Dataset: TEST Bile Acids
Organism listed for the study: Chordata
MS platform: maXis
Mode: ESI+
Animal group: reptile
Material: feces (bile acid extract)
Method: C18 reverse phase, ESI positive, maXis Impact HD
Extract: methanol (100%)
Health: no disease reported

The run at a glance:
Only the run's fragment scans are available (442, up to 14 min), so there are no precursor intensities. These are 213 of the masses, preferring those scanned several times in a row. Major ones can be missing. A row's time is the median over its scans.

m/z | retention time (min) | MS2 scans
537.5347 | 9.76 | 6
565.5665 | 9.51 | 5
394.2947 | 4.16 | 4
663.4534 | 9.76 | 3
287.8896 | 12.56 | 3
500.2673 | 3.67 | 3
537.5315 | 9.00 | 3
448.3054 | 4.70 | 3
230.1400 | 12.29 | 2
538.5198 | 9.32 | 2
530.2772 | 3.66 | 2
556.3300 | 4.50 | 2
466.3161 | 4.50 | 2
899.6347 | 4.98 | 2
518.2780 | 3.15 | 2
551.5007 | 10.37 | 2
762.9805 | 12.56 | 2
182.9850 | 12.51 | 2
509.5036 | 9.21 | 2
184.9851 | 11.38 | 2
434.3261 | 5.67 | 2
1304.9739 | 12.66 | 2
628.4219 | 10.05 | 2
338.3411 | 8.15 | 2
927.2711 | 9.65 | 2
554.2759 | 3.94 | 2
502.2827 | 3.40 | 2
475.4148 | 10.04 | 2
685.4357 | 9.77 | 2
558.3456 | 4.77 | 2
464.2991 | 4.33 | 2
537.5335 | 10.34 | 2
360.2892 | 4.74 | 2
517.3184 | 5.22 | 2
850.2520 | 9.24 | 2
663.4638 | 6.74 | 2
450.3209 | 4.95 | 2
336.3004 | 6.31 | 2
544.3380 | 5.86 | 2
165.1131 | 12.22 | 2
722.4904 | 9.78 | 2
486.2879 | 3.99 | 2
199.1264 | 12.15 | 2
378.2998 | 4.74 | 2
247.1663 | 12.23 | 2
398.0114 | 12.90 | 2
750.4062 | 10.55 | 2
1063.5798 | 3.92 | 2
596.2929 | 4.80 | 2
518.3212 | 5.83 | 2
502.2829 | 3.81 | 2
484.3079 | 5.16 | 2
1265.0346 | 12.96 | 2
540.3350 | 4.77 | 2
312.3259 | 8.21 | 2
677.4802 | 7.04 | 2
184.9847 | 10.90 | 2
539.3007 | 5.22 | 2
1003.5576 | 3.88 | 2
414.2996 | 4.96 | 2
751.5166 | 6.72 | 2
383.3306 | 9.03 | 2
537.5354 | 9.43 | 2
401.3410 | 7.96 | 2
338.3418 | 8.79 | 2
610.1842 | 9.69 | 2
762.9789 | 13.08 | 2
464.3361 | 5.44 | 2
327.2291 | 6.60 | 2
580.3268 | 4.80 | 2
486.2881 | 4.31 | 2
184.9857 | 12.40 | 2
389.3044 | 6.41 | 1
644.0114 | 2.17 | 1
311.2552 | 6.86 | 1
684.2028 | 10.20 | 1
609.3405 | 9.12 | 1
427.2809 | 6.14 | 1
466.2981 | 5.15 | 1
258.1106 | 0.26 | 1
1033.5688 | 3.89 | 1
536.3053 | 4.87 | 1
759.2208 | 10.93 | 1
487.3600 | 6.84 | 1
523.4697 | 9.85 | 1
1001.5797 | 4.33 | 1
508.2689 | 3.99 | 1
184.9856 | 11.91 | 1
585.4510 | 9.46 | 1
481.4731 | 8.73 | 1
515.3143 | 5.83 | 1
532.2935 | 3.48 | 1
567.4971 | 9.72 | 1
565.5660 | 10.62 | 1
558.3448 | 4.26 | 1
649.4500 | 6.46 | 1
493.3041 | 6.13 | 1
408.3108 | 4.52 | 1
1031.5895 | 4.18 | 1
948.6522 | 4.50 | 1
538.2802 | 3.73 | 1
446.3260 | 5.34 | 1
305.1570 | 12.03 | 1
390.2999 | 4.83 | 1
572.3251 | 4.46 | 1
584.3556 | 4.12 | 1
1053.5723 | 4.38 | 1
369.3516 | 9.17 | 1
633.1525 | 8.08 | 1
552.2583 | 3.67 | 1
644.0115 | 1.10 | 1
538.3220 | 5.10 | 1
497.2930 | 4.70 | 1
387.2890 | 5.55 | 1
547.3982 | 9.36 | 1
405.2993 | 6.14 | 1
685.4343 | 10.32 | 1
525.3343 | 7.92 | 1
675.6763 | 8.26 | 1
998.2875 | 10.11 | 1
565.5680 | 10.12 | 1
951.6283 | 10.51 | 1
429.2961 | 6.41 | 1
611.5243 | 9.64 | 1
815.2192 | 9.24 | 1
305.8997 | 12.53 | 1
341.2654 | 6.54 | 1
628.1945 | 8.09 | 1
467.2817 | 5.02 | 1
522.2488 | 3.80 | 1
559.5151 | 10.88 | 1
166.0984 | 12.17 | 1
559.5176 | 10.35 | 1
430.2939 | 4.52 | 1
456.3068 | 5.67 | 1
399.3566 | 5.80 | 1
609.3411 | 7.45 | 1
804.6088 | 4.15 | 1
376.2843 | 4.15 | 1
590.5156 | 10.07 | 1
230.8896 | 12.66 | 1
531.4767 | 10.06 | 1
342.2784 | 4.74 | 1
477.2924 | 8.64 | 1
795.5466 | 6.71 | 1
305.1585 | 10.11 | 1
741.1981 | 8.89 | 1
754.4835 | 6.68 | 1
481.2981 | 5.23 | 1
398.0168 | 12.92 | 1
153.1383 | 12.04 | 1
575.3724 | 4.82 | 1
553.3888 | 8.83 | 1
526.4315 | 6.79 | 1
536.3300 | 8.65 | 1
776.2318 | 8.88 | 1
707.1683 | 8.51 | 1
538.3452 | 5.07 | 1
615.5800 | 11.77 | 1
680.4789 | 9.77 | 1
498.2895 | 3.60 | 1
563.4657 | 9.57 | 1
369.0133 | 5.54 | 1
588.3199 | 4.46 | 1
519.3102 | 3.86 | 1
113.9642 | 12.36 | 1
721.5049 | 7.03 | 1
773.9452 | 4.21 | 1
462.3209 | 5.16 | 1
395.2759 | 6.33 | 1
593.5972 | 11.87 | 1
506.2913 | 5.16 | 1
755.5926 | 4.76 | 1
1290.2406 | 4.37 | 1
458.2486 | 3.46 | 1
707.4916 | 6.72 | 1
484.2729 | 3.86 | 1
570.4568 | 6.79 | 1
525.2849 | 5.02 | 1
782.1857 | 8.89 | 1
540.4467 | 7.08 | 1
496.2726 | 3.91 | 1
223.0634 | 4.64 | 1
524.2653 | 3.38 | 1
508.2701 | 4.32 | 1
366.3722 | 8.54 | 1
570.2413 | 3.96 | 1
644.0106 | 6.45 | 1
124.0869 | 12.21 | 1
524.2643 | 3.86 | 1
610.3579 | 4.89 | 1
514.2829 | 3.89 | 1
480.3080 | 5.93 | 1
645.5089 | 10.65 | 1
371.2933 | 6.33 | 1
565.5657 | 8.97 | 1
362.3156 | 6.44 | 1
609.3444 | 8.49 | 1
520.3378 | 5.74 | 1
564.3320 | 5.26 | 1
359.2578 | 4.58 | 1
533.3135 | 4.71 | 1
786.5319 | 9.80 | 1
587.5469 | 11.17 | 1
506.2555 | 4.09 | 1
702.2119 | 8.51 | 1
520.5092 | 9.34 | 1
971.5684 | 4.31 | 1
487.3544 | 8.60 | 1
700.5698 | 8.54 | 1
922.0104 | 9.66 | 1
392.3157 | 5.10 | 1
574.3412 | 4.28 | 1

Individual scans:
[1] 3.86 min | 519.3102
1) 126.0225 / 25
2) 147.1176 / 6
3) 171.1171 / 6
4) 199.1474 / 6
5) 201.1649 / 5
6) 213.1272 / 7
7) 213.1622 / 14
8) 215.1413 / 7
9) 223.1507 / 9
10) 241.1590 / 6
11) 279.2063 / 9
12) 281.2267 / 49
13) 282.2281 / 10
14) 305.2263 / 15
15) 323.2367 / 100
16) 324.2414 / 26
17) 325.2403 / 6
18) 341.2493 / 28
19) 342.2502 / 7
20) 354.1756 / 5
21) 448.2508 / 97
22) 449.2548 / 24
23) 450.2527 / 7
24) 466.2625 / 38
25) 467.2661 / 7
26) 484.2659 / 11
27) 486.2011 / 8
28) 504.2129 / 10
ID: Likely CC(CC(=O)NCCS(=O)(=O)O)C1CCC2C3C(O)CC4CC(O)CCC4(C)C3CC(O)C12C or a close isomer (C25H43NO7S, [M+NH4]+). Estimated probability 0.83. Class: Steroids and steroid derivatives.
Structure candidates for C25H43NO7S [M+NH4]+, most likely first: CC(CC(=O)NCCS(=O)(=O)O)C1CCC2C3C(O)CC4CC(O)CCC4(C)C3CC(O)C12C 0.13 | none of these 0.87
Peak formulas, by exact mass: m/z 126.0225 C2H8NO3S+ | m/z 147.1176 C11H15+ | m/z 171.1171 C13H15+ | m/z 199.1474 C15H19+ | m/z 213.1272 C15H17O+ | m/z 223.1507 C14H23S+ | m/z 241.1590 C17H21O+ | m/z 279.2063 C16H27N2O2+ | m/z 281.2267 C21H29+ | m/z 341.2493 C20H37O2S+ (C5H10N2O5 lost) | m/z 448.2508 C25H38NO4S+ | m/z 466.2625 C25H40NO5S+ (2 H2O + NH3 lost)

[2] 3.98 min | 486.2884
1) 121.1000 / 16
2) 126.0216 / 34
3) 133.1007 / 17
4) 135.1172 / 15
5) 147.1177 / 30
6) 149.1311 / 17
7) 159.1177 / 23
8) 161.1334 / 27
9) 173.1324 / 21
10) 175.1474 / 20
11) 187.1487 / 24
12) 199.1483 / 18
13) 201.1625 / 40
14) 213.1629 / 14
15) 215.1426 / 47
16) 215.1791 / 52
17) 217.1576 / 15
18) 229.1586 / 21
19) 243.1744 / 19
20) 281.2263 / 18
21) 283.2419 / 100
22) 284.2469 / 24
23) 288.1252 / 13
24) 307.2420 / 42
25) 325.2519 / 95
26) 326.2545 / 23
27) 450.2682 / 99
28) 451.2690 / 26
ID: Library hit: CC(CC(=O)NCCS(=O)(=O)O)C1CCC2C3C(O)CC4CC(O)CCC4(C)C3CCC12C; C25H43NO6S; [M+H]+.
Peak formulas, by exact mass: m/z 126.0216 C2H8NO3S+ | m/z 133.1007 C10H13+ | m/z 135.1172 C10H15+ | m/z 147.1177 C11H15+ | m/z 159.1177 C12H15+ | m/z 161.1334 C12H17+ | m/z 173.1324 C13H17+ | m/z 175.1474 C13H19+ | m/z 187.1487 C14H19+ | m/z 199.1483 C15H19+ | m/z 213.1629 C16H21+ | m/z 215.1426 C15H19O+ | m/z 215.1791 C16H23+ | m/z 229.1586 C16H21O+ | m/z 243.1744 C17H23O+ | m/z 283.2419 C21H31+ | m/z 288.1252 C13H22NO4S+ (C12H22O2 lost) | m/z 307.2420 C23H31+ | m/z 325.2519 C23H33O+ | m/z 450.2682 C25H40NO4S+ (2 H2O lost)

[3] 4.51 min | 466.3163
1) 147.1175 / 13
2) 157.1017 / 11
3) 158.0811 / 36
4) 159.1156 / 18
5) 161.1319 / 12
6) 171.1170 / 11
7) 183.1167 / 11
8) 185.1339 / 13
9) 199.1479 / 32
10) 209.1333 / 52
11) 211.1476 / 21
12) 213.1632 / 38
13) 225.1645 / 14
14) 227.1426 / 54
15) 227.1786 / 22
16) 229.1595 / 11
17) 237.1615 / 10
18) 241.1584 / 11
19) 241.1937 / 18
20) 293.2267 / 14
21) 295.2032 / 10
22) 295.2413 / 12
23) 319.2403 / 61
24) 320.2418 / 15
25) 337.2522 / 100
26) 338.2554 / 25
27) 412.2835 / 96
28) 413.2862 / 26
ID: Putatively glycocholic acid (C26H43NO6, [M+H]+): CC(CCC(=O)NCC(=O)O)C1CCC2C3C(O)CC4CC(O)CCC4(C)C3CC(O)C12C.
Peak formulas, by exact mass: m/z 147.1175 C11H15+ | m/z 157.1017 C12H13+ | m/z 158.0811 C7H12NO3+ (*C(C)CCC(=O)NCC(=O)O) | m/z 161.1319 C12H17+ | m/z 171.1170 C13H15+ | m/z 183.1167 C14H15+ | m/z 199.1479 C15H19+ | m/z 209.1333 C16H17+ | m/z 211.1476 C16H19+ | m/z 213.1632 C16H21+ | m/z 225.1645 C17H21+ | m/z 227.1426 C16H19O+ | m/z 227.1786 C17H23+ | m/z 229.1595 C16H21O+ | m/z 241.1584 C17H21O+ | m/z 337.2522 C24H33O+ | m/z 412.2835 C26H38NO3+ (3 H2O lost)

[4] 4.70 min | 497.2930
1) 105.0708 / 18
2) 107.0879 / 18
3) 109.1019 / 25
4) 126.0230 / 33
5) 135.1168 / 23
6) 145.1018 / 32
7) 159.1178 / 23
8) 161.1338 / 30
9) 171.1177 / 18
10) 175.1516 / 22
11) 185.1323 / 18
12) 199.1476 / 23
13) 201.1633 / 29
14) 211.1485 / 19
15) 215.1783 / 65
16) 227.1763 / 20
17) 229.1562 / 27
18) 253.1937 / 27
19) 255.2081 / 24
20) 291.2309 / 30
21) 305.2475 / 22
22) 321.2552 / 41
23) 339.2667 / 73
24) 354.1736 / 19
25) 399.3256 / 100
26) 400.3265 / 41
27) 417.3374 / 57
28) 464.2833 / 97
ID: [M+H-2H2O]+ of C27H48O8S: 5b-Cyprinol sulfate, CC(CCCC(CO)COS(=O)(=O)O)C1CCC2C3C(O)CC4CC(O)CCC4(C)C3CC(O)C12C, or an isomer much like it. Estimated probability 0.93. Class: Steroids and steroid derivatives.
Structure candidates for C27H48O8S [M+H-2H2O]+, most likely first: 5b-Cyprinol sulfate, CC(CCCC(CO)COS(=O)(=O)O)C1CCC2C3C(O)CC4CC(O)CCC4(C)C3CC(O)C12C 0.14 | none of these 0.86
Peak formulas, by exact mass: m/z 105.0708 C8H9+ | m/z 109.1019 C8H13+ | m/z 135.1168 C10H15+ | m/z 145.1018 C11H13+ | m/z 159.1178 C12H15+ | m/z 171.1177 C13H15+ | m/z 175.1516 C10H23S+ | m/z 185.1323 C14H17+ | m/z 199.1476 C15H19+ | m/z 201.1633 C15H21+ | m/z 211.1485 C16H19+ | m/z 291.2309 C19H31O2+ | m/z 305.2475 C20H33O2+ (C7H12O4S lost) | m/z 339.2667 C24H35O+ | m/z 399.3256 C27H43O2+ (H2O4S lost) | m/z 417.3374 C27H45O3+ (SO3 lost)

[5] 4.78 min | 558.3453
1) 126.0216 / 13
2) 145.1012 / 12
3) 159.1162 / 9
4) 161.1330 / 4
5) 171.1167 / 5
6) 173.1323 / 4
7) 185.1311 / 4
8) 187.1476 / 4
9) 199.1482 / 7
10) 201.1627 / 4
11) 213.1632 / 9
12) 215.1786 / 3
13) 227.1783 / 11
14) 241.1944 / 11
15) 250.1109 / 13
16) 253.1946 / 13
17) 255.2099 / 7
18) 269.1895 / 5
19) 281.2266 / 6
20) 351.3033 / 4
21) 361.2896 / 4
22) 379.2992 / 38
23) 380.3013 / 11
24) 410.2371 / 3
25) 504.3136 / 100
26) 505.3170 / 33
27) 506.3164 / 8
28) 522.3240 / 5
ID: Tentatively CC(CCCC(C)C1CCC2C3C(O)CC4CC(O)CCC4(C)C3CC(O)C12C)C(=O)NCCS(=O)(=O)O or a related isomer (C29H51NO7S, [M+H]+). Estimated probability 0.51. Class: Steroids and steroid derivatives.
Structure candidates for C29H51NO7S [M+H]+, most likely first: CC(CCCC(C)C1CCC2C3C(O)CC4CC(O)CCC4(C)C3CC(O)C12C)C(=O)NCCS(=O)(=O)O 0.27 | CC(CCCC(C)C1C(O)CC2C3C(O)CC4CC(O)CCC4(C)C3CCC21C)C(=O)NCCS(=O)(=O)O (in silico) 0.06 | CC(CCCC(C)C1CCC2C3C(O)CC4CC(O)CC(O)C4(C)C3CCC12C)C(=O)NCCS(=O)(=O)O 0.05 | none of these 0.62
Peak formulas, by exact mass: m/z 126.0216 C2H8NO3S+ | m/z 145.1012 C11H13+ | m/z 159.1162 C12H15+ | m/z 171.1167 C13H15+ | m/z 173.1323 C13H17+ | m/z 187.1476 C14H19+ | m/z 199.1482 C15H19+ | m/z 213.1632 C16H21+ | m/z 241.1944 C18H25+ | m/z 250.1109 C10H20NO4S+ | m/z 253.1946 C19H25+ | m/z 255.2099 C19H27+ | m/z 269.1895 C19H25O+ | m/z 281.2266 C21H29+ | m/z 351.3033 C26H39+ | m/z 379.2992 C27H39O+ | m/z 504.3136 C29H46NO4S+ (3 H2O lost) | m/z 522.3240 C29H48NO5S+ (2 H2O lost)

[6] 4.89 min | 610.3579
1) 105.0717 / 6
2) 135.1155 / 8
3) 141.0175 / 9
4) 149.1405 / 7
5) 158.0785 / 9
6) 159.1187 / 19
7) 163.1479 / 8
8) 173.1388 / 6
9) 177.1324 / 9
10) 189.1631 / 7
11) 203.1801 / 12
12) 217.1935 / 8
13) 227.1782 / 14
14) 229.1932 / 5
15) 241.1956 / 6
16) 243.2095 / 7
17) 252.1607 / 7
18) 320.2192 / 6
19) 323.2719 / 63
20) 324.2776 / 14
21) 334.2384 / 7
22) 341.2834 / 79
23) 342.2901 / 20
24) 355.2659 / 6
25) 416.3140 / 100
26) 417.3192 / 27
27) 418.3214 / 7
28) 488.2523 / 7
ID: Tentatively CC(CCC(=O)NCC(=O)O)C1CCC2C3CCC4CC(OC5OC(C(=O)O)C(O)C(O)C5O)CCC4(C)C3CCC12C or a related isomer (C32H51NO10, [M+H]+). Estimated probability 0.56. Class: Steroids and steroid derivatives.
Peak formulas, by exact mass: m/z 141.0175 C6H5O4+ | m/z 163.1479 C12H19+ | m/z 189.1631 C14H21+ | m/z 203.1801 C15H23+ | m/z 241.1956 C18H25+ | m/z 323.2719 C24H35+ | m/z 334.2384 C20H32NO3+ | m/z 341.2834 C24H37O+ | m/z 416.3140 C26H42NO3+ (C6H10O7 lost)

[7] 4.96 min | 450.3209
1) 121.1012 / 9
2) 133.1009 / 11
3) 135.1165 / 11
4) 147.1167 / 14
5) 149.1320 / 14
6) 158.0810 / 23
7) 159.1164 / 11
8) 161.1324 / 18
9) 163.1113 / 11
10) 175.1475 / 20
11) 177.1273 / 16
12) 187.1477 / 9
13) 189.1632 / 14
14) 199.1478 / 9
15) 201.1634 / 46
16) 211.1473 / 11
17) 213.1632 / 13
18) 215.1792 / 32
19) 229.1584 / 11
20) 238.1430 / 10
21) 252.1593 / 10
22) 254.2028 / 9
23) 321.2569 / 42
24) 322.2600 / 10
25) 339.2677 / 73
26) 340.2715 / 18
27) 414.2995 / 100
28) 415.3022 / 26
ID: Likely Glycoursodeoxycholic acid, CC(CCC(=O)NCC(=O)O)C1CCC2C3C(O)CC4CC(O)CCC4(C)C3CCC12C (C26H43NO5, [M+H]+). Estimated probability 0.84.
Structure candidates for C26H43NO5 [M+H]+, most likely first: Glycoursodeoxycholic acid, CC(CCC(=O)NCC(=O)O)C1CCC2C3C(O)CC4CC(O)CCC4(C)C3CCC12C 0.84 | glycodeoxycholic acid, CC(CCC(=O)NCC(=O)O)C1CCC2C3CCC4CC(O)CCC4(C)C3CC(O)C12C 0.03 | none of these 0.13
Peak formulas, by exact mass: m/z 121.1012 C9H13+ | m/z 133.1009 C10H13+ | m/z 135.1165 C10H15+ | m/z 147.1167 C11H15+ | m/z 149.1320 C11H17+ | m/z 158.0810 C7H12NO3+ (*C(C)CCC(=O)NCC(=O)O) | m/z 159.1164 C12H15+ | m/z 161.1324 C12H17+ | m/z 163.1113 C11H15O+ | m/z 175.1475 C13H19+ | m/z 177.1273 C12H17O+ | m/z 187.1477 C14H19+ | m/z 189.1632 C14H21+ | m/z 199.1478 C15H19+ | m/z 201.1634 C15H21+ | m/z 211.1473 C16H19+ | m/z 213.1632 C16H21+ | m/z 215.1792 C16H23+ | m/z 229.1584 C16H21O+ | m/z 238.1430 C13H20NO3+ | m/z 252.1593 C14H22NO3+ (C12H22O2 lost) | m/z 321.2569 C24H33+ | m/z 339.2677 C24H35O+ | m/z 414.2995 C26H40NO3+ (2 H2O lost)

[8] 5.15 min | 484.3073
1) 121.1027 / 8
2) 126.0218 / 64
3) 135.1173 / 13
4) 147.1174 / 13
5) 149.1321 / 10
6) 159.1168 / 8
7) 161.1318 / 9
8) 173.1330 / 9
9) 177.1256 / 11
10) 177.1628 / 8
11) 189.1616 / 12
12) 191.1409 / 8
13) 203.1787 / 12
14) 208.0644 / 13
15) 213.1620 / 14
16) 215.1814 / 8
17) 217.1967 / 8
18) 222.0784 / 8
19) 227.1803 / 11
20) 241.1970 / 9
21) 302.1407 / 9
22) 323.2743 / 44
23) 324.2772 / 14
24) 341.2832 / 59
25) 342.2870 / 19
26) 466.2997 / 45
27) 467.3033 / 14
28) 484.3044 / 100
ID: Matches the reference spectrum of Taurolithocholic acid. Formula C26H45NO5S, ion [M+H]+, structure O=C(CCC(C)C1CCC2C3CCC4CC(O)CCC4(C)C3CCC12C)NCCS(=O)(=O)O.
Peak formulas, by exact mass: m/z 126.0218 C2H8NO3S+ | m/z 135.1173 C10H15+ | m/z 147.1174 C11H15+ | m/z 149.1321 C11H17+ | m/z 159.1168 C12H15+ | m/z 161.1318 C12H17+ | m/z 173.1330 C13H17+ | m/z 177.1628 C13H21+ | m/z 203.1787 C15H23+ | m/z 208.0644 C7H14NO4S+ (*C(C)CCC(=O)NCCS(=O)(=O)O) | m/z 227.1803 C17H23+ | m/z 302.1407 C14H24NO4S+ (C12H22O lost) | m/z 323.2743 C24H35+ | m/z 341.2832 C24H37O+ | m/z 466.2997 C26H44NO4S+ (H2O lost) | m/z 484.3044 C26H46NO5S+ precursor

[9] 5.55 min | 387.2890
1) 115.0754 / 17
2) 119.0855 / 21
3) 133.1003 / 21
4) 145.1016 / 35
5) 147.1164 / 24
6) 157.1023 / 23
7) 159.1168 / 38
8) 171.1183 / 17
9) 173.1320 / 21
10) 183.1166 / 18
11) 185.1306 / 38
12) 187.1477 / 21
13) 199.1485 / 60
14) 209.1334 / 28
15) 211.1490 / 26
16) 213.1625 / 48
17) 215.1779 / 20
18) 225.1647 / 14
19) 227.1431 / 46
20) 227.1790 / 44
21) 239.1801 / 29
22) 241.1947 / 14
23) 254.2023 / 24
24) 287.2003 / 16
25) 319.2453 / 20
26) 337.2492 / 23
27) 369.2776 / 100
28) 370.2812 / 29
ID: Cholic Acid, Methyl Ester, COC(=O)CCC(C)C1CCC2C3C(O)CC4CC(O)CCC4(C)C3CC(O)C12C; C25H42O5, [M+H-2H2O]+. No standard was run. Estimated probability 0.91. Class: Steroids and steroid derivatives.
Structure candidates for C25H42O5 [M+H-2H2O]+, most likely first: Cholic Acid, Methyl Ester, COC(=O)CCC(C)C1CCC2C3C(O)CC4CC(O)CCC4(C)C3CC(O)C12C 0.91 | none of these 0.09
Peak formulas, by exact mass: m/z 115.0754 C6H11O2+ (*C(C)CCC(=O)OC) | m/z 119.0855 C9H11+ | m/z 133.1003 C10H13+ | m/z 145.1016 C11H13+ | m/z 147.1164 C11H15+ | m/z 159.1168 C12H15+ | m/z 173.1320 C13H17+ | m/z 183.1166 C14H15+ | m/z 187.1477 C14H19+ | m/z 199.1485 C15H19+ (C10H20O3 lost) | m/z 211.1490 C16H19+ (C9H20O3 lost) | m/z 225.1647 C17H21+ (C8H18O3 lost) | m/z 227.1431 C16H19O+ (C9H20O2 lost) | m/z 227.1790 C17H23+ (C8H16O3 lost) | m/z 239.1801 C18H23+ (C7H16O3 lost) | m/z 241.1947 C18H25+ (C7H14O3 lost) | m/z 254.2023 C19H26+• | m/z 287.2003 C19H27O2+ (C6H12O lost) | m/z 369.2776 C25H37O2+ (H2O lost)

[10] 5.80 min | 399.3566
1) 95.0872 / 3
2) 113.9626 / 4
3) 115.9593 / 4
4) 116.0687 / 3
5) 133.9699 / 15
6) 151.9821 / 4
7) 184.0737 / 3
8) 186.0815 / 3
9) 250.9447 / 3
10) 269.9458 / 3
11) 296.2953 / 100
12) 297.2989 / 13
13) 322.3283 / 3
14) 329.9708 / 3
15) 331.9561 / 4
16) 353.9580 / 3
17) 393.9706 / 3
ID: Likely pendecamaine, CCCCCCCCCCCCCCCC(=O)NCCC[N+](C)(C)CC(=O)[O-] or a close isomer (C23H46N2O3, [M+H]+). Estimated probability 0.71.
Peak formulas, by exact mass: m/z 296.2953 C19H38NO+ (C4H9NO2 lost)

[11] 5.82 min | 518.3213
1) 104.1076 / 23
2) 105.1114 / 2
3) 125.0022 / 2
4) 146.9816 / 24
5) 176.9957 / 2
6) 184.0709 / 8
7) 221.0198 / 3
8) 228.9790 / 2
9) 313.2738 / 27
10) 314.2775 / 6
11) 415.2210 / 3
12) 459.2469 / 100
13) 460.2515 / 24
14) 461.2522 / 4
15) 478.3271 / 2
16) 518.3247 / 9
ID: [M+Na]+ of LPC 16:0, C24H50NO7P. Estimated probability 0.96.
Peak formulas, by exact mass: m/z 104.1076 C5H14NO+ | m/z 146.9816 C2H5NaO4P+ | m/z 313.2738 C19H37O3+ | m/z 459.2469 C21H41NaO7P+ (C3H9N lost) | m/z 518.3247 C24H50NNaO7P+ precursor

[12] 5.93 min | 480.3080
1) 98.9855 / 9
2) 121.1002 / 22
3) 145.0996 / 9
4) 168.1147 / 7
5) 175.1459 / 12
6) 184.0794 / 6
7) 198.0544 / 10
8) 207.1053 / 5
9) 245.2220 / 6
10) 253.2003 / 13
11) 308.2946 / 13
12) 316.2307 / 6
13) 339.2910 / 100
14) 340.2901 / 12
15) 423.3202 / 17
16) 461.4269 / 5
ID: Level 3: LPE 18:1 | C23H46NO7P | [M+H]+.
Peak formulas, by exact mass: m/z 121.1002 C9H13+ | m/z 308.2946 C20H38NO+ (C3H9O6P lost)

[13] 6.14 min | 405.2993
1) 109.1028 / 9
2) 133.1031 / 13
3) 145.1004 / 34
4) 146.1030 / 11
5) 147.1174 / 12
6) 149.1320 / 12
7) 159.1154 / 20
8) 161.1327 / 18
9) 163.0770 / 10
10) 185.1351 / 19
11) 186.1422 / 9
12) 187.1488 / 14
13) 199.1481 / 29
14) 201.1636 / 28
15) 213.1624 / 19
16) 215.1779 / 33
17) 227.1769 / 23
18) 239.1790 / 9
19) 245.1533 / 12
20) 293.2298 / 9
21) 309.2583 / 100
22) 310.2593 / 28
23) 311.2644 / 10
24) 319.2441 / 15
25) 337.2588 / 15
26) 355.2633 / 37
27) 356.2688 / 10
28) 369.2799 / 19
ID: Formula C25H40O4, ion [M+H]+. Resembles methyl (3alpha)-3-hydroxy-12-oxocholan-24-oate (COC(=O)CCC(C)C1CCC2C3CCC4CC(O)CCC4(C)C3CC(=O)C12C) but not peak for peak; possibly an isomer.
Peak formulas, by exact mass: m/z 145.1004 C11H13+ | m/z 147.1174 C11H15+ | m/z 149.1320 C11H17+ | m/z 161.1327 C12H17+ | m/z 187.1488 C14H19+ | m/z 199.1481 C15H19+ | m/z 201.1636 C15H21+ | m/z 245.1533 C16H21O2+ (C9H20O2 lost) | m/z 309.2583 C23H33+ | m/z 355.2633 C24H35O2+ | m/z 369.2799 C25H37O2+ (2 H2O lost)

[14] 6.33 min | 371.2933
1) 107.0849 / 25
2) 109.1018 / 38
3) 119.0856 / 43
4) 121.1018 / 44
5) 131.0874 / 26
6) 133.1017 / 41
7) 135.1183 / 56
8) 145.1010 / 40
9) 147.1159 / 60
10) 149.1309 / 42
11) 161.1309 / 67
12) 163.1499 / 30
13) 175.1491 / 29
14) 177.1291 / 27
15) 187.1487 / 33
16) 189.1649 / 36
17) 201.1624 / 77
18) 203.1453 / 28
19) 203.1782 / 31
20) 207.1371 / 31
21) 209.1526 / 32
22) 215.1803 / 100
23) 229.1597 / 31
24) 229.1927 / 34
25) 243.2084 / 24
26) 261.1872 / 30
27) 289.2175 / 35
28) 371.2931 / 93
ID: Likely Methyl Deoxycholate, COC(=O)CCC(C)C1CCC2C3CCC4CC(O)CCC4(C)C3CC(O)C12C or a close isomer (C25H42O4, [M+H-2H2O]+).

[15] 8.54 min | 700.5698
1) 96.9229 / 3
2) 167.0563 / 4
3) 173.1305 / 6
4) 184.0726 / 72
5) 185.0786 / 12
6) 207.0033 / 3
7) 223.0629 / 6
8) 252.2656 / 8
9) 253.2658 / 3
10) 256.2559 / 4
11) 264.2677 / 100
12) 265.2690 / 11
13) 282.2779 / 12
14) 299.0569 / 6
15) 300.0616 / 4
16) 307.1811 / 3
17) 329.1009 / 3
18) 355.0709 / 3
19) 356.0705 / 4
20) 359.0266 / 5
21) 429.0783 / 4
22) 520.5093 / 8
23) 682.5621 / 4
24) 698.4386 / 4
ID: Level 3: HexCer 18:1;O2/16:0 | C40H77NO8 | [M+H]+. Double-bond positions are not determined.
Peak formulas, by exact mass: m/z 264.2677 C18H34N+ | m/z 282.2779 C18H36NO+ | m/z 520.5093 C34H66NO2+ (C6H12O6 lost)

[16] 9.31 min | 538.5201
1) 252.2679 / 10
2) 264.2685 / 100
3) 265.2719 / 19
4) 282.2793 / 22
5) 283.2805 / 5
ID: Level 3: Cer 18:1;O2/16:0 | C34H67NO3 | [M+H]+.
Peak formulas, by exact mass: m/z 252.2679 C17H34N+ | m/z 264.2685 C18H34N+ | m/z 282.2793 C18H36NO+

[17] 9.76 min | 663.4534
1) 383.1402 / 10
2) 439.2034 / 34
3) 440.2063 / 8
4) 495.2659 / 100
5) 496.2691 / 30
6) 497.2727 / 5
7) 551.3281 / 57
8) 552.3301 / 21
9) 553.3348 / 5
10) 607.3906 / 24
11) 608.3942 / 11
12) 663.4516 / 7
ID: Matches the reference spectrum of Tris(2,4-di-tert-butylphenyl)phosphate. Formula C42H63O4P, ion [M+H]+, structure CC(C)(C)c1ccc(OP(=O)(Oc2ccc(C(C)(C)C)cc2C(C)(C)C)Oc2ccc(C(C)(C)C)cc2C(C)(C)C)c(C(C)(C)C)c1.
Peak formulas, by exact mass: m/z 383.1402 C22H24O4P+ | m/z 439.2034 C26H32O4P+ | m/z 495.2659 C30H40O4P+ (C12H24 lost) | m/z 551.3281 C34H48O4P+ (C8H16 lost) | m/z 607.3906 C38H56O4P+ (C4H8 lost) | m/z 663.4516 C42H64O4P+ precursor

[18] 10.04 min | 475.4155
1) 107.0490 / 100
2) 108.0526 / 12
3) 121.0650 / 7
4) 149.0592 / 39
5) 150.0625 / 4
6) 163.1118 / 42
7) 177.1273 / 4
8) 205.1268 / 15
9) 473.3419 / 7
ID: Tentatively octadecyl 3-(3-tert-butyl-4-hydroxyphenyl)propanoate, CCCCCCCCCCCCCCCCCCOC(=O)CCc1ccc(O)c(C(C)(C)C)c1 or a related isomer (C31H54O3, [M+H]+). Estimated probability 0.69. Class: Fatty Acyls.
Peak formulas, by exact mass: m/z 107.0490 C7H7O+ | m/z 121.0650 C8H9O+ | m/z 149.0592 C9H9O2+ | m/z 163.1118 C11H15O+ | m/z 177.1273 C12H17O+

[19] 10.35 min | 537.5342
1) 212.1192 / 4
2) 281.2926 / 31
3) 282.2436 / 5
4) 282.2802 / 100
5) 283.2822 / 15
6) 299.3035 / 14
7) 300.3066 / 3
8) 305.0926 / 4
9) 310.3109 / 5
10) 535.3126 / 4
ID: Tentatively N-[2-(hexadecanoylamino)ethyl]hexadecanamide, CCCCCCCCCCCCCCCC(=O)NCCNC(=O)CCCCCCCCCCCCCCC or a related isomer (C34H68N2O2, [M+H]+). Estimated probability 0.67. Class: Fatty Acyls. A better scan would help confirm this.
Peak formulas, by exact mass: m/z 282.2436 C17H32NO2+ | m/z 282.2802 C18H36NO+ | m/z 310.3109 C20H40NO+

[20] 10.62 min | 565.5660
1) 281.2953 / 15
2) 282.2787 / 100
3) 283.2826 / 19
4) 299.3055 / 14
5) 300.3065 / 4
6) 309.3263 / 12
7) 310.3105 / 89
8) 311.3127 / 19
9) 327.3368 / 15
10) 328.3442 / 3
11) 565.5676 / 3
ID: Likely N-[2-(hexadecanoylamino)ethyl]octadecanamide, CCCCCCCCCCCCCCCCCC(=O)NCCNC(=O)CCCCCCCCCCCCCCC or a close isomer (C36H72N2O2, [M+H]+). Estimated probability 0.73.
Peak formulas, by exact mass: m/z 281.2953 C18H37N2+ | m/z 282.2787 C18H36NO+ | m/z 299.3055 C18H39N2O+ | m/z 309.3263 C20H41N2+ | m/z 310.3105 C20H40NO+ | m/z 327.3368 C20H43N2O+ | m/z 565.5676 C36H73N2O2+ precursor

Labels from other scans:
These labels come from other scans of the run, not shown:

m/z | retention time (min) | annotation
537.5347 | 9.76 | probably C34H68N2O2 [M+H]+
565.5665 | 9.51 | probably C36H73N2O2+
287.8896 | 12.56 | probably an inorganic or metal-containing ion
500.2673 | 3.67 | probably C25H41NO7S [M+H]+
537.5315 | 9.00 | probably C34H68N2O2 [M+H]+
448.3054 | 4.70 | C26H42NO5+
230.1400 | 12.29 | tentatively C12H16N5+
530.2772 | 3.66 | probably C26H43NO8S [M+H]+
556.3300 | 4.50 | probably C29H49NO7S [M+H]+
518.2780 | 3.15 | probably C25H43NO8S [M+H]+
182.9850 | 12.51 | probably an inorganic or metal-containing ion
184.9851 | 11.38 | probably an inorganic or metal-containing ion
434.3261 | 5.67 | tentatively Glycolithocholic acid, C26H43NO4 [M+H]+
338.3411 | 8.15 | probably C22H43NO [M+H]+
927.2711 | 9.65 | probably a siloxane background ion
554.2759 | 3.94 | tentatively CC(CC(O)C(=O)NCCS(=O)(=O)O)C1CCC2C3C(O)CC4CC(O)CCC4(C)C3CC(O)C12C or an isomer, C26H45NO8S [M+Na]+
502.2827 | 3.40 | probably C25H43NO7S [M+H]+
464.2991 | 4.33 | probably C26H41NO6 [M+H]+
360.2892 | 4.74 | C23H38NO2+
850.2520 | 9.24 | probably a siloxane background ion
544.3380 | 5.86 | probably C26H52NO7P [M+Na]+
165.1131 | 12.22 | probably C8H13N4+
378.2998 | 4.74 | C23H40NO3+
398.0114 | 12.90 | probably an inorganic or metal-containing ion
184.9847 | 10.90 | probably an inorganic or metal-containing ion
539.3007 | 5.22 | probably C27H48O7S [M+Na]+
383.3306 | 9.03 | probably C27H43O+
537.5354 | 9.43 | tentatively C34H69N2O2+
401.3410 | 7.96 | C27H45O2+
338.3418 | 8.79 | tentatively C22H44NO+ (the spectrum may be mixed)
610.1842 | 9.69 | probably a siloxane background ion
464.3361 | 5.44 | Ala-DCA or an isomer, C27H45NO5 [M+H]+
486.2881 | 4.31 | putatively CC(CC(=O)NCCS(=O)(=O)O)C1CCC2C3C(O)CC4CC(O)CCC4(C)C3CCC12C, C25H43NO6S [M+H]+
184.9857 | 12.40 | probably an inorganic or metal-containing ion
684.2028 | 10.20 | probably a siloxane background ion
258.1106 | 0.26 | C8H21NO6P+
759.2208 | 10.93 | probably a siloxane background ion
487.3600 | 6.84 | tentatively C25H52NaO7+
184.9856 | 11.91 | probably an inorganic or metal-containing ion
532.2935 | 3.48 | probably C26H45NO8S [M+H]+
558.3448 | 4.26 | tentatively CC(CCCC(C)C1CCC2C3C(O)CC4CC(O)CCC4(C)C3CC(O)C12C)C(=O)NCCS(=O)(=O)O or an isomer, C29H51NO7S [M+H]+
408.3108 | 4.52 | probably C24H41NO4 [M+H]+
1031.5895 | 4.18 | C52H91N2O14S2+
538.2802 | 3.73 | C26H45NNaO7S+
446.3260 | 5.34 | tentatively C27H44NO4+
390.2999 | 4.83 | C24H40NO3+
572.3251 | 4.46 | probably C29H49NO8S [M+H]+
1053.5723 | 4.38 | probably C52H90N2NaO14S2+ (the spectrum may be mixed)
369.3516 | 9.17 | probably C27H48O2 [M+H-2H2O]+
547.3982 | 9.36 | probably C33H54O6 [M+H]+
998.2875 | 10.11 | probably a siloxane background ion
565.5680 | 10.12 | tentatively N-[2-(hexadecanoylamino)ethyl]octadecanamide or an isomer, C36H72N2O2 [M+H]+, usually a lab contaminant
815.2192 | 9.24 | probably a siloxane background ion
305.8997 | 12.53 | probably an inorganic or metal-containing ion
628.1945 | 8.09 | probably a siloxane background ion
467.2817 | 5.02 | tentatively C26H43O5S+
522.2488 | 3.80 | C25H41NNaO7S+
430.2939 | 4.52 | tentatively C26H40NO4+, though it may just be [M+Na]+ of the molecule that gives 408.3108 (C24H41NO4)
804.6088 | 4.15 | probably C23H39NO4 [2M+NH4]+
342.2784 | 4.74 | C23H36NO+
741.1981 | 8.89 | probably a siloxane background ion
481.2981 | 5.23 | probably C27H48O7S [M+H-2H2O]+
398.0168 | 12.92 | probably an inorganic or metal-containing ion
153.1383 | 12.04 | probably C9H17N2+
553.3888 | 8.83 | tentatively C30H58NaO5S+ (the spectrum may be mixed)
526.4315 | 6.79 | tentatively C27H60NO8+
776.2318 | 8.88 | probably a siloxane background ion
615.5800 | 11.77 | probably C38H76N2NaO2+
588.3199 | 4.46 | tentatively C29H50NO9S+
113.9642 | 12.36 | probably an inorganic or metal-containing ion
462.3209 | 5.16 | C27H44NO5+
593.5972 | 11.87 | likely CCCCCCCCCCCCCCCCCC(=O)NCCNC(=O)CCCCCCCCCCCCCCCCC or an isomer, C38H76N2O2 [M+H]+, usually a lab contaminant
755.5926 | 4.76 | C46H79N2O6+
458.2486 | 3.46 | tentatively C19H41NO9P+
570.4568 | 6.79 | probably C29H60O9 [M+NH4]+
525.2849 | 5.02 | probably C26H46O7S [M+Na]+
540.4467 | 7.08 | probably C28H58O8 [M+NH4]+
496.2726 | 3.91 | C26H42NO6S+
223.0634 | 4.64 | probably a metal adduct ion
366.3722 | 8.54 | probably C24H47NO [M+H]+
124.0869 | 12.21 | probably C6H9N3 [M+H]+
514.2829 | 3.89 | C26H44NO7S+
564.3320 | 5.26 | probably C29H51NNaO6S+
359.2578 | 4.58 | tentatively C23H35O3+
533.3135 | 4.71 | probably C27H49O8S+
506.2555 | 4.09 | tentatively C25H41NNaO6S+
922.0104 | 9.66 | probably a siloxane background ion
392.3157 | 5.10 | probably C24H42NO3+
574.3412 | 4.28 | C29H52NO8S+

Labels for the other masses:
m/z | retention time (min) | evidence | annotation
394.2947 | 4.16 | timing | probably [M+H]+ of the molecule that gives 804.6088 (C23H39NO4)
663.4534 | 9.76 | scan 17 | putatively Tris(2,4-di-tert-butylphenyl)phosphate, C42H63O4P [M+H]+, usually a lab contaminant
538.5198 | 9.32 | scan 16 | Cer 18:1;O2/16:0, C34H67NO3 [M+H]+
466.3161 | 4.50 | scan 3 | putatively glycocholic acid, C26H43NO6 [M+H]+
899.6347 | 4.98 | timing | probably [2M+H]+ of the molecule that gives 450.3209 (likely Glycoursodeoxycholic acid)
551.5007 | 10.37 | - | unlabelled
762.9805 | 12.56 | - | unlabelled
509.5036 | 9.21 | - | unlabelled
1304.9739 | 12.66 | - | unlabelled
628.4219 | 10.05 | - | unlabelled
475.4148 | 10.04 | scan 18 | tentatively octadecyl 3-(3-tert-butyl-4-hydroxyphenyl)propanoate or an isomer, C31H54O3 [M+H]+, usually a lab contaminant
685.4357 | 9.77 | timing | probably [M+Na]+ of the molecule that gives 663.4534 (putatively Tris(2,4-di-tert-butylphenyl)phosphate), usually a lab contaminant
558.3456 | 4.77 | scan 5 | tentatively CC(CCCC(C)C1CCC2C3C(O)CC4CC(O)CCC4(C)C3CC(O)C12C)C(=O)NCCS(=O)(=O)O or an isomer, C29H51NO7S [M+H]+
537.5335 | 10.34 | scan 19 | tentatively N-[2-(hexadecanoylamino)ethyl]hexadecanamide or an isomer, C34H68N2O2 [M+H]+, usually a lab contaminant
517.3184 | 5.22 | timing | probably [M+H]+ of the molecule that gives 539.3007 (C27H48O7S)
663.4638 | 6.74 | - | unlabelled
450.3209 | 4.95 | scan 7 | likely Glycoursodeoxycholic acid, C26H43NO5 [M+H]+
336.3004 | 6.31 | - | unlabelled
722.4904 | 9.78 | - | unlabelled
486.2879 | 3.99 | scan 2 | putatively CC(CC(=O)NCCS(=O)(=O)O)C1CCC2C3C(O)CC4CC(O)CCC4(C)C3CCC12C, C25H43NO6S [M+H]+
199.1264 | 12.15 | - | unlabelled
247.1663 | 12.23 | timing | probably [2M+H]+ of the molecule that gives 124.0869 (C6H9N3)
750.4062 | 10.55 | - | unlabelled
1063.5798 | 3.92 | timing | probably [2M+H]+ of the molecule that gives 554.2759 (C26H45NO8S)
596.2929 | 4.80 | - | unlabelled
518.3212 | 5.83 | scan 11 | LPC 16:0, C24H50NO7P [M+Na]+
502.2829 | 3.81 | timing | probably [M+H]+ of the molecule that gives 519.3102 (C25H43NO7S)
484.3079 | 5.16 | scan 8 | putatively Taurolithocholic acid, C26H45NO5S [M+H]+
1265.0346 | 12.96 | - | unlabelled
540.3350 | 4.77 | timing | probably [M+H-H2O]+ of the molecule that gives 558.3456 (C29H51NO7S)
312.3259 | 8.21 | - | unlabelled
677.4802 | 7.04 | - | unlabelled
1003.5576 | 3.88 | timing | probably [2M+H]+ of the molecule that gives 519.3102 (C25H43NO7S)
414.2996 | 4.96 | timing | probably [M+H-2H2O]+ of the molecule that gives 450.3209 (likely Glycoursodeoxycholic acid)
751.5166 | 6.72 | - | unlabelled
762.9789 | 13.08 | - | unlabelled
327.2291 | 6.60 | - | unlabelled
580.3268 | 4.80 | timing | probably [M+Na]+ of the molecule that gives 558.3456 (C29H51NO7S)
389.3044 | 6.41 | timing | probably [M+H-H2O]+ of the molecule that gives 371.2933 (likely Methyl Deoxycholate or an isomer)
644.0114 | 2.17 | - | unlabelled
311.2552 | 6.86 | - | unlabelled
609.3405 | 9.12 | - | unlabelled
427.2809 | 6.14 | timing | probably [M+Na]+ of the molecule that gives 405.2993 (C25H40O4)
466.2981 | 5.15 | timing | probably [M+H-H2O]+ of the molecule that gives 484.3079 (putatively Taurolithocholic acid)
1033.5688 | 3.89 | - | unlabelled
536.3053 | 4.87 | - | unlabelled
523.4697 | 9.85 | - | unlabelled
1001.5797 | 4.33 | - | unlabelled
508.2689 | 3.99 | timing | probably [M+Na]+ of the molecule that gives 486.2879 (C25H43NO6S)
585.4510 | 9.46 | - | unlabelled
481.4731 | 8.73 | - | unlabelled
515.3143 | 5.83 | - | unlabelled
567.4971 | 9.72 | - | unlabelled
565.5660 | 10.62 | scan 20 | likely N-[2-(hexadecanoylamino)ethyl]octadecanamide or an isomer, C36H72N2O2 [M+H]+, usually a lab contaminant
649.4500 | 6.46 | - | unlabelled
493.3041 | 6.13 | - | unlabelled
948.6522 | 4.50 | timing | probably [2M+NH4]+ of the molecule that gives 466.3161 (putatively glycocholic acid)
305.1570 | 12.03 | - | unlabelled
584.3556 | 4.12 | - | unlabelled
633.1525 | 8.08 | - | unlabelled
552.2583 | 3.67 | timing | probably [M+Na]+ of the molecule that gives 530.2772 (C26H43NO8S)
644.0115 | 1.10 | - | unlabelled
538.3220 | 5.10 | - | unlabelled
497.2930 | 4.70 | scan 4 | 5b-Cyprinol sulfate or an isomer, C27H48O8S [M+H-2H2O]+
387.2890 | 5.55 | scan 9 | Cholic Acid, Methyl Ester, C25H42O5 [M+H-2H2O]+
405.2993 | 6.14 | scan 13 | tentatively methyl (3alpha)-3-hydroxy-12-oxocholan-24-oate or an isomer, C25H40O4 [M+H]+
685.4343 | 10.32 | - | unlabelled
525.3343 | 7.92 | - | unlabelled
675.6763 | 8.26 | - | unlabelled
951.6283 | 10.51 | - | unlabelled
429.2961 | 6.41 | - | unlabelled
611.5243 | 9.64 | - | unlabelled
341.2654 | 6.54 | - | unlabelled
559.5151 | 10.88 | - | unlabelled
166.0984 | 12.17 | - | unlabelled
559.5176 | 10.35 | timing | probably [M+Na]+ of the molecule that gives 537.5335 (tentatively N-[2-(hexadecanoylamino)ethyl]hexadecanamide or an isomer), usually a lab contaminant
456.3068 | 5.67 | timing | probably [M+Na]+ of the molecule that gives 434.3261 (tentatively Glycolithocholic acid)
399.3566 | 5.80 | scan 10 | likely pendecamaine or an isomer, C23H46N2O3 [M+H]+, usually a lab contaminant
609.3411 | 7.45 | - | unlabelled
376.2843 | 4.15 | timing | probably [M+H-H2O]+ of the molecule that gives 804.6088 (C23H39NO4)
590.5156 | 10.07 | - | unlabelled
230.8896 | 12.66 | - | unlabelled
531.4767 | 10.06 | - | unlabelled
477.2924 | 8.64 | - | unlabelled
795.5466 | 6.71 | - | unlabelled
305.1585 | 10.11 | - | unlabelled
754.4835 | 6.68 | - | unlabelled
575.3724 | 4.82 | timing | probably [M+NH4]+ of the molecule that gives 558.3456 (C29H51NO7S)
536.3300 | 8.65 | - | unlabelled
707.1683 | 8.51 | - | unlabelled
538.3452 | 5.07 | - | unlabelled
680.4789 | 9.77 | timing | probably [M+NH4]+ of the molecule that gives 663.4534 (putatively Tris(2,4-di-tert-butylphenyl)phosphate), usually a lab contaminant
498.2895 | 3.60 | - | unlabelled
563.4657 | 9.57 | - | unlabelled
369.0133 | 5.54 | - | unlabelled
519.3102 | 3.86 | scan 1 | likely CC(CC(=O)NCCS(=O)(=O)O)C1CCC2C3C(O)CC4CC(O)CCC4(C)C3CC(O)C12C or an isomer, C25H43NO7S [M+NH4]+
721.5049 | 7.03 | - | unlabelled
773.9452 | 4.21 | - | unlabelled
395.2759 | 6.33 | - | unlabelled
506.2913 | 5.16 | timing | probably [M+Na]+ of the molecule that gives 484.3079 (putatively Taurolithocholic acid)
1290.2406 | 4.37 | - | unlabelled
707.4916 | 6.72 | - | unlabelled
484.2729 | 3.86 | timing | probably [M+H-H2O]+ of the molecule that gives 519.3102 (C25H43NO7S)
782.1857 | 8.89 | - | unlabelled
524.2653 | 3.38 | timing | probably [M+Na]+ of the molecule that gives 502.2827 (C25H43NO7S)
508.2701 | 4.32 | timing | probably [M+Na]+ of the molecule that gives 486.2881 (C25H43NO6S)
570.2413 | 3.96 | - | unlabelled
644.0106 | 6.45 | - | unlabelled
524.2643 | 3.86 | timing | probably [M+Na]+ of the molecule that gives 519.3102 (C25H43NO7S)
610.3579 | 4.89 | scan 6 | tentatively CC(CCC(=O)NCC(=O)O)C1CCC2C3CCC4CC(OC5OC(C(=O)O)C(O)C(O)C5O)CCC4(C)C3CCC12C or an isomer, C32H51NO10 [M+H]+
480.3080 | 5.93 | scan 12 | LPE 18:1, C23H46NO7P [M+H]+
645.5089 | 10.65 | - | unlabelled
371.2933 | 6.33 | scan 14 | likely Methyl Deoxycholate or an isomer, C25H42O4 [M+H-2H2O]+
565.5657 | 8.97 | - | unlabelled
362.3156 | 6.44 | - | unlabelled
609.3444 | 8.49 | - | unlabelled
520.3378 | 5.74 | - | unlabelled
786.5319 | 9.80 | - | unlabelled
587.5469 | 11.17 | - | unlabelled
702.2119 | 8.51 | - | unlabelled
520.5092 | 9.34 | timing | probably [M+H-H2O]+ of the molecule that gives 538.5198 (Cer 18:1;O2/16:0)
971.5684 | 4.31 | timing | probably [2M+H]+ of the molecule that gives 486.2881 (C25H43NO6S)
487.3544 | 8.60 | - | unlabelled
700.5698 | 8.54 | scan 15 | HexCer 18:1;O2/16:0, C40H77NO8 [M+H]+

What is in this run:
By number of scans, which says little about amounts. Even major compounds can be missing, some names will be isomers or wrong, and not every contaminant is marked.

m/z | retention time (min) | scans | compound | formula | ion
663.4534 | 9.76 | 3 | putatively Tris(2,4-di-tert-butylphenyl)phosphate, usually a lab contaminant | C42H63O4P | [M+H]+
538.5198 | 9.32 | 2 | Cer 18:1;O2/16:0 | C34H67NO3 | [M+H]+
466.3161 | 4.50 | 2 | putatively glycocholic acid | C26H43NO6 | [M+H]+
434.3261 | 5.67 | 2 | tentatively Glycolithocholic acid | C26H43NO4 | [M+H]+
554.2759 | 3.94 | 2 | tentatively CC(CC(O)C(=O)NCCS(=O)(=O)O)C1CCC2C3C(O)CC4CC(O)CCC4(C)C3CC(O)C12C or an isomer | C26H45NO8S | [M+Na]+
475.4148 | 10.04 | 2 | tentatively octadecyl 3-(3-tert-butyl-4-hydroxyphenyl)propanoate or an isomer, usually a lab contaminant | C31H54O3 | [M+H]+
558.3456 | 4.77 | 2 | tentatively CC(CCCC(C)C1CCC2C3C(O)CC4CC(O)CCC4(C)C3CC(O)C12C)C(=O)NCCS(=O)(=O)O or an isomer | C29H51NO7S | [M+H]+
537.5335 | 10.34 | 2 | tentatively N-[2-(hexadecanoylamino)ethyl]hexadecanamide or an isomer, usually a lab contaminant | C34H68N2O2 | [M+H]+
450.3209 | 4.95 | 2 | likely Glycoursodeoxycholic acid | C26H43NO5 | [M+H]+
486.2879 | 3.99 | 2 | putatively CC(CC(=O)NCCS(=O)(=O)O)C1CCC2C3C(O)CC4CC(O)CCC4(C)C3CCC12C | C25H43NO6S | [M+H]+
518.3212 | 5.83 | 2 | LPC 16:0 | C24H50NO7P | [M+Na]+
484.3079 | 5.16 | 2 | putatively Taurolithocholic acid | C26H45NO5S | [M+H]+
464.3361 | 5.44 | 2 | Ala-DCA or an isomer | C27H45NO5 | [M+H]+
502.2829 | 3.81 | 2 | likely CC(CC(=O)NCCS(=O)(=O)O)C1CCC2C3C(O)CC4CC(O)CCC4(C)C3CC(O)C12C or an isomer | C25H43NO7S | probably [M+H]+
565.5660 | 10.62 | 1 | likely N-[2-(hexadecanoylamino)ethyl]octadecanamide or an isomer, usually a lab contaminant | C36H72N2O2 | [M+H]+
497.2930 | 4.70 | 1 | 5b-Cyprinol sulfate or an isomer | C27H48O8S | [M+H-2H2O]+
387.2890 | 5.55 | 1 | Cholic Acid, Methyl Ester | C25H42O5 | [M+H-2H2O]+
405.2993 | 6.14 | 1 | tentatively methyl (3alpha)-3-hydroxy-12-oxocholan-24-oate or an isomer | C25H40O4 | [M+H]+
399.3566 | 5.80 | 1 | likely pendecamaine or an isomer, usually a lab contaminant | C23H46N2O3 | [M+H]+
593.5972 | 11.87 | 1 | likely CCCCCCCCCCCCCCCCCC(=O)NCCNC(=O)CCCCCCCCCCCCCCCCC or an isomer, usually a lab contaminant | C38H76N2O2 | [M+H]+
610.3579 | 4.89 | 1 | tentatively CC(CCC(=O)NCC(=O)O)C1CCC2C3CCC4CC(OC5OC(C(=O)O)C(O)C(O)C5O)CCC4(C)C3CCC12C or an isomer | C32H51NO10 | [M+H]+
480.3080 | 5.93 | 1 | LPE 18:1 | C23H46NO7P | [M+H]+
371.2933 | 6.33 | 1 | likely Methyl Deoxycholate or an isomer | C25H42O4 | [M+H-2H2O]+
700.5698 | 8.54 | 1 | HexCer 18:1;O2/16:0 | C40H77NO8 | [M+H]+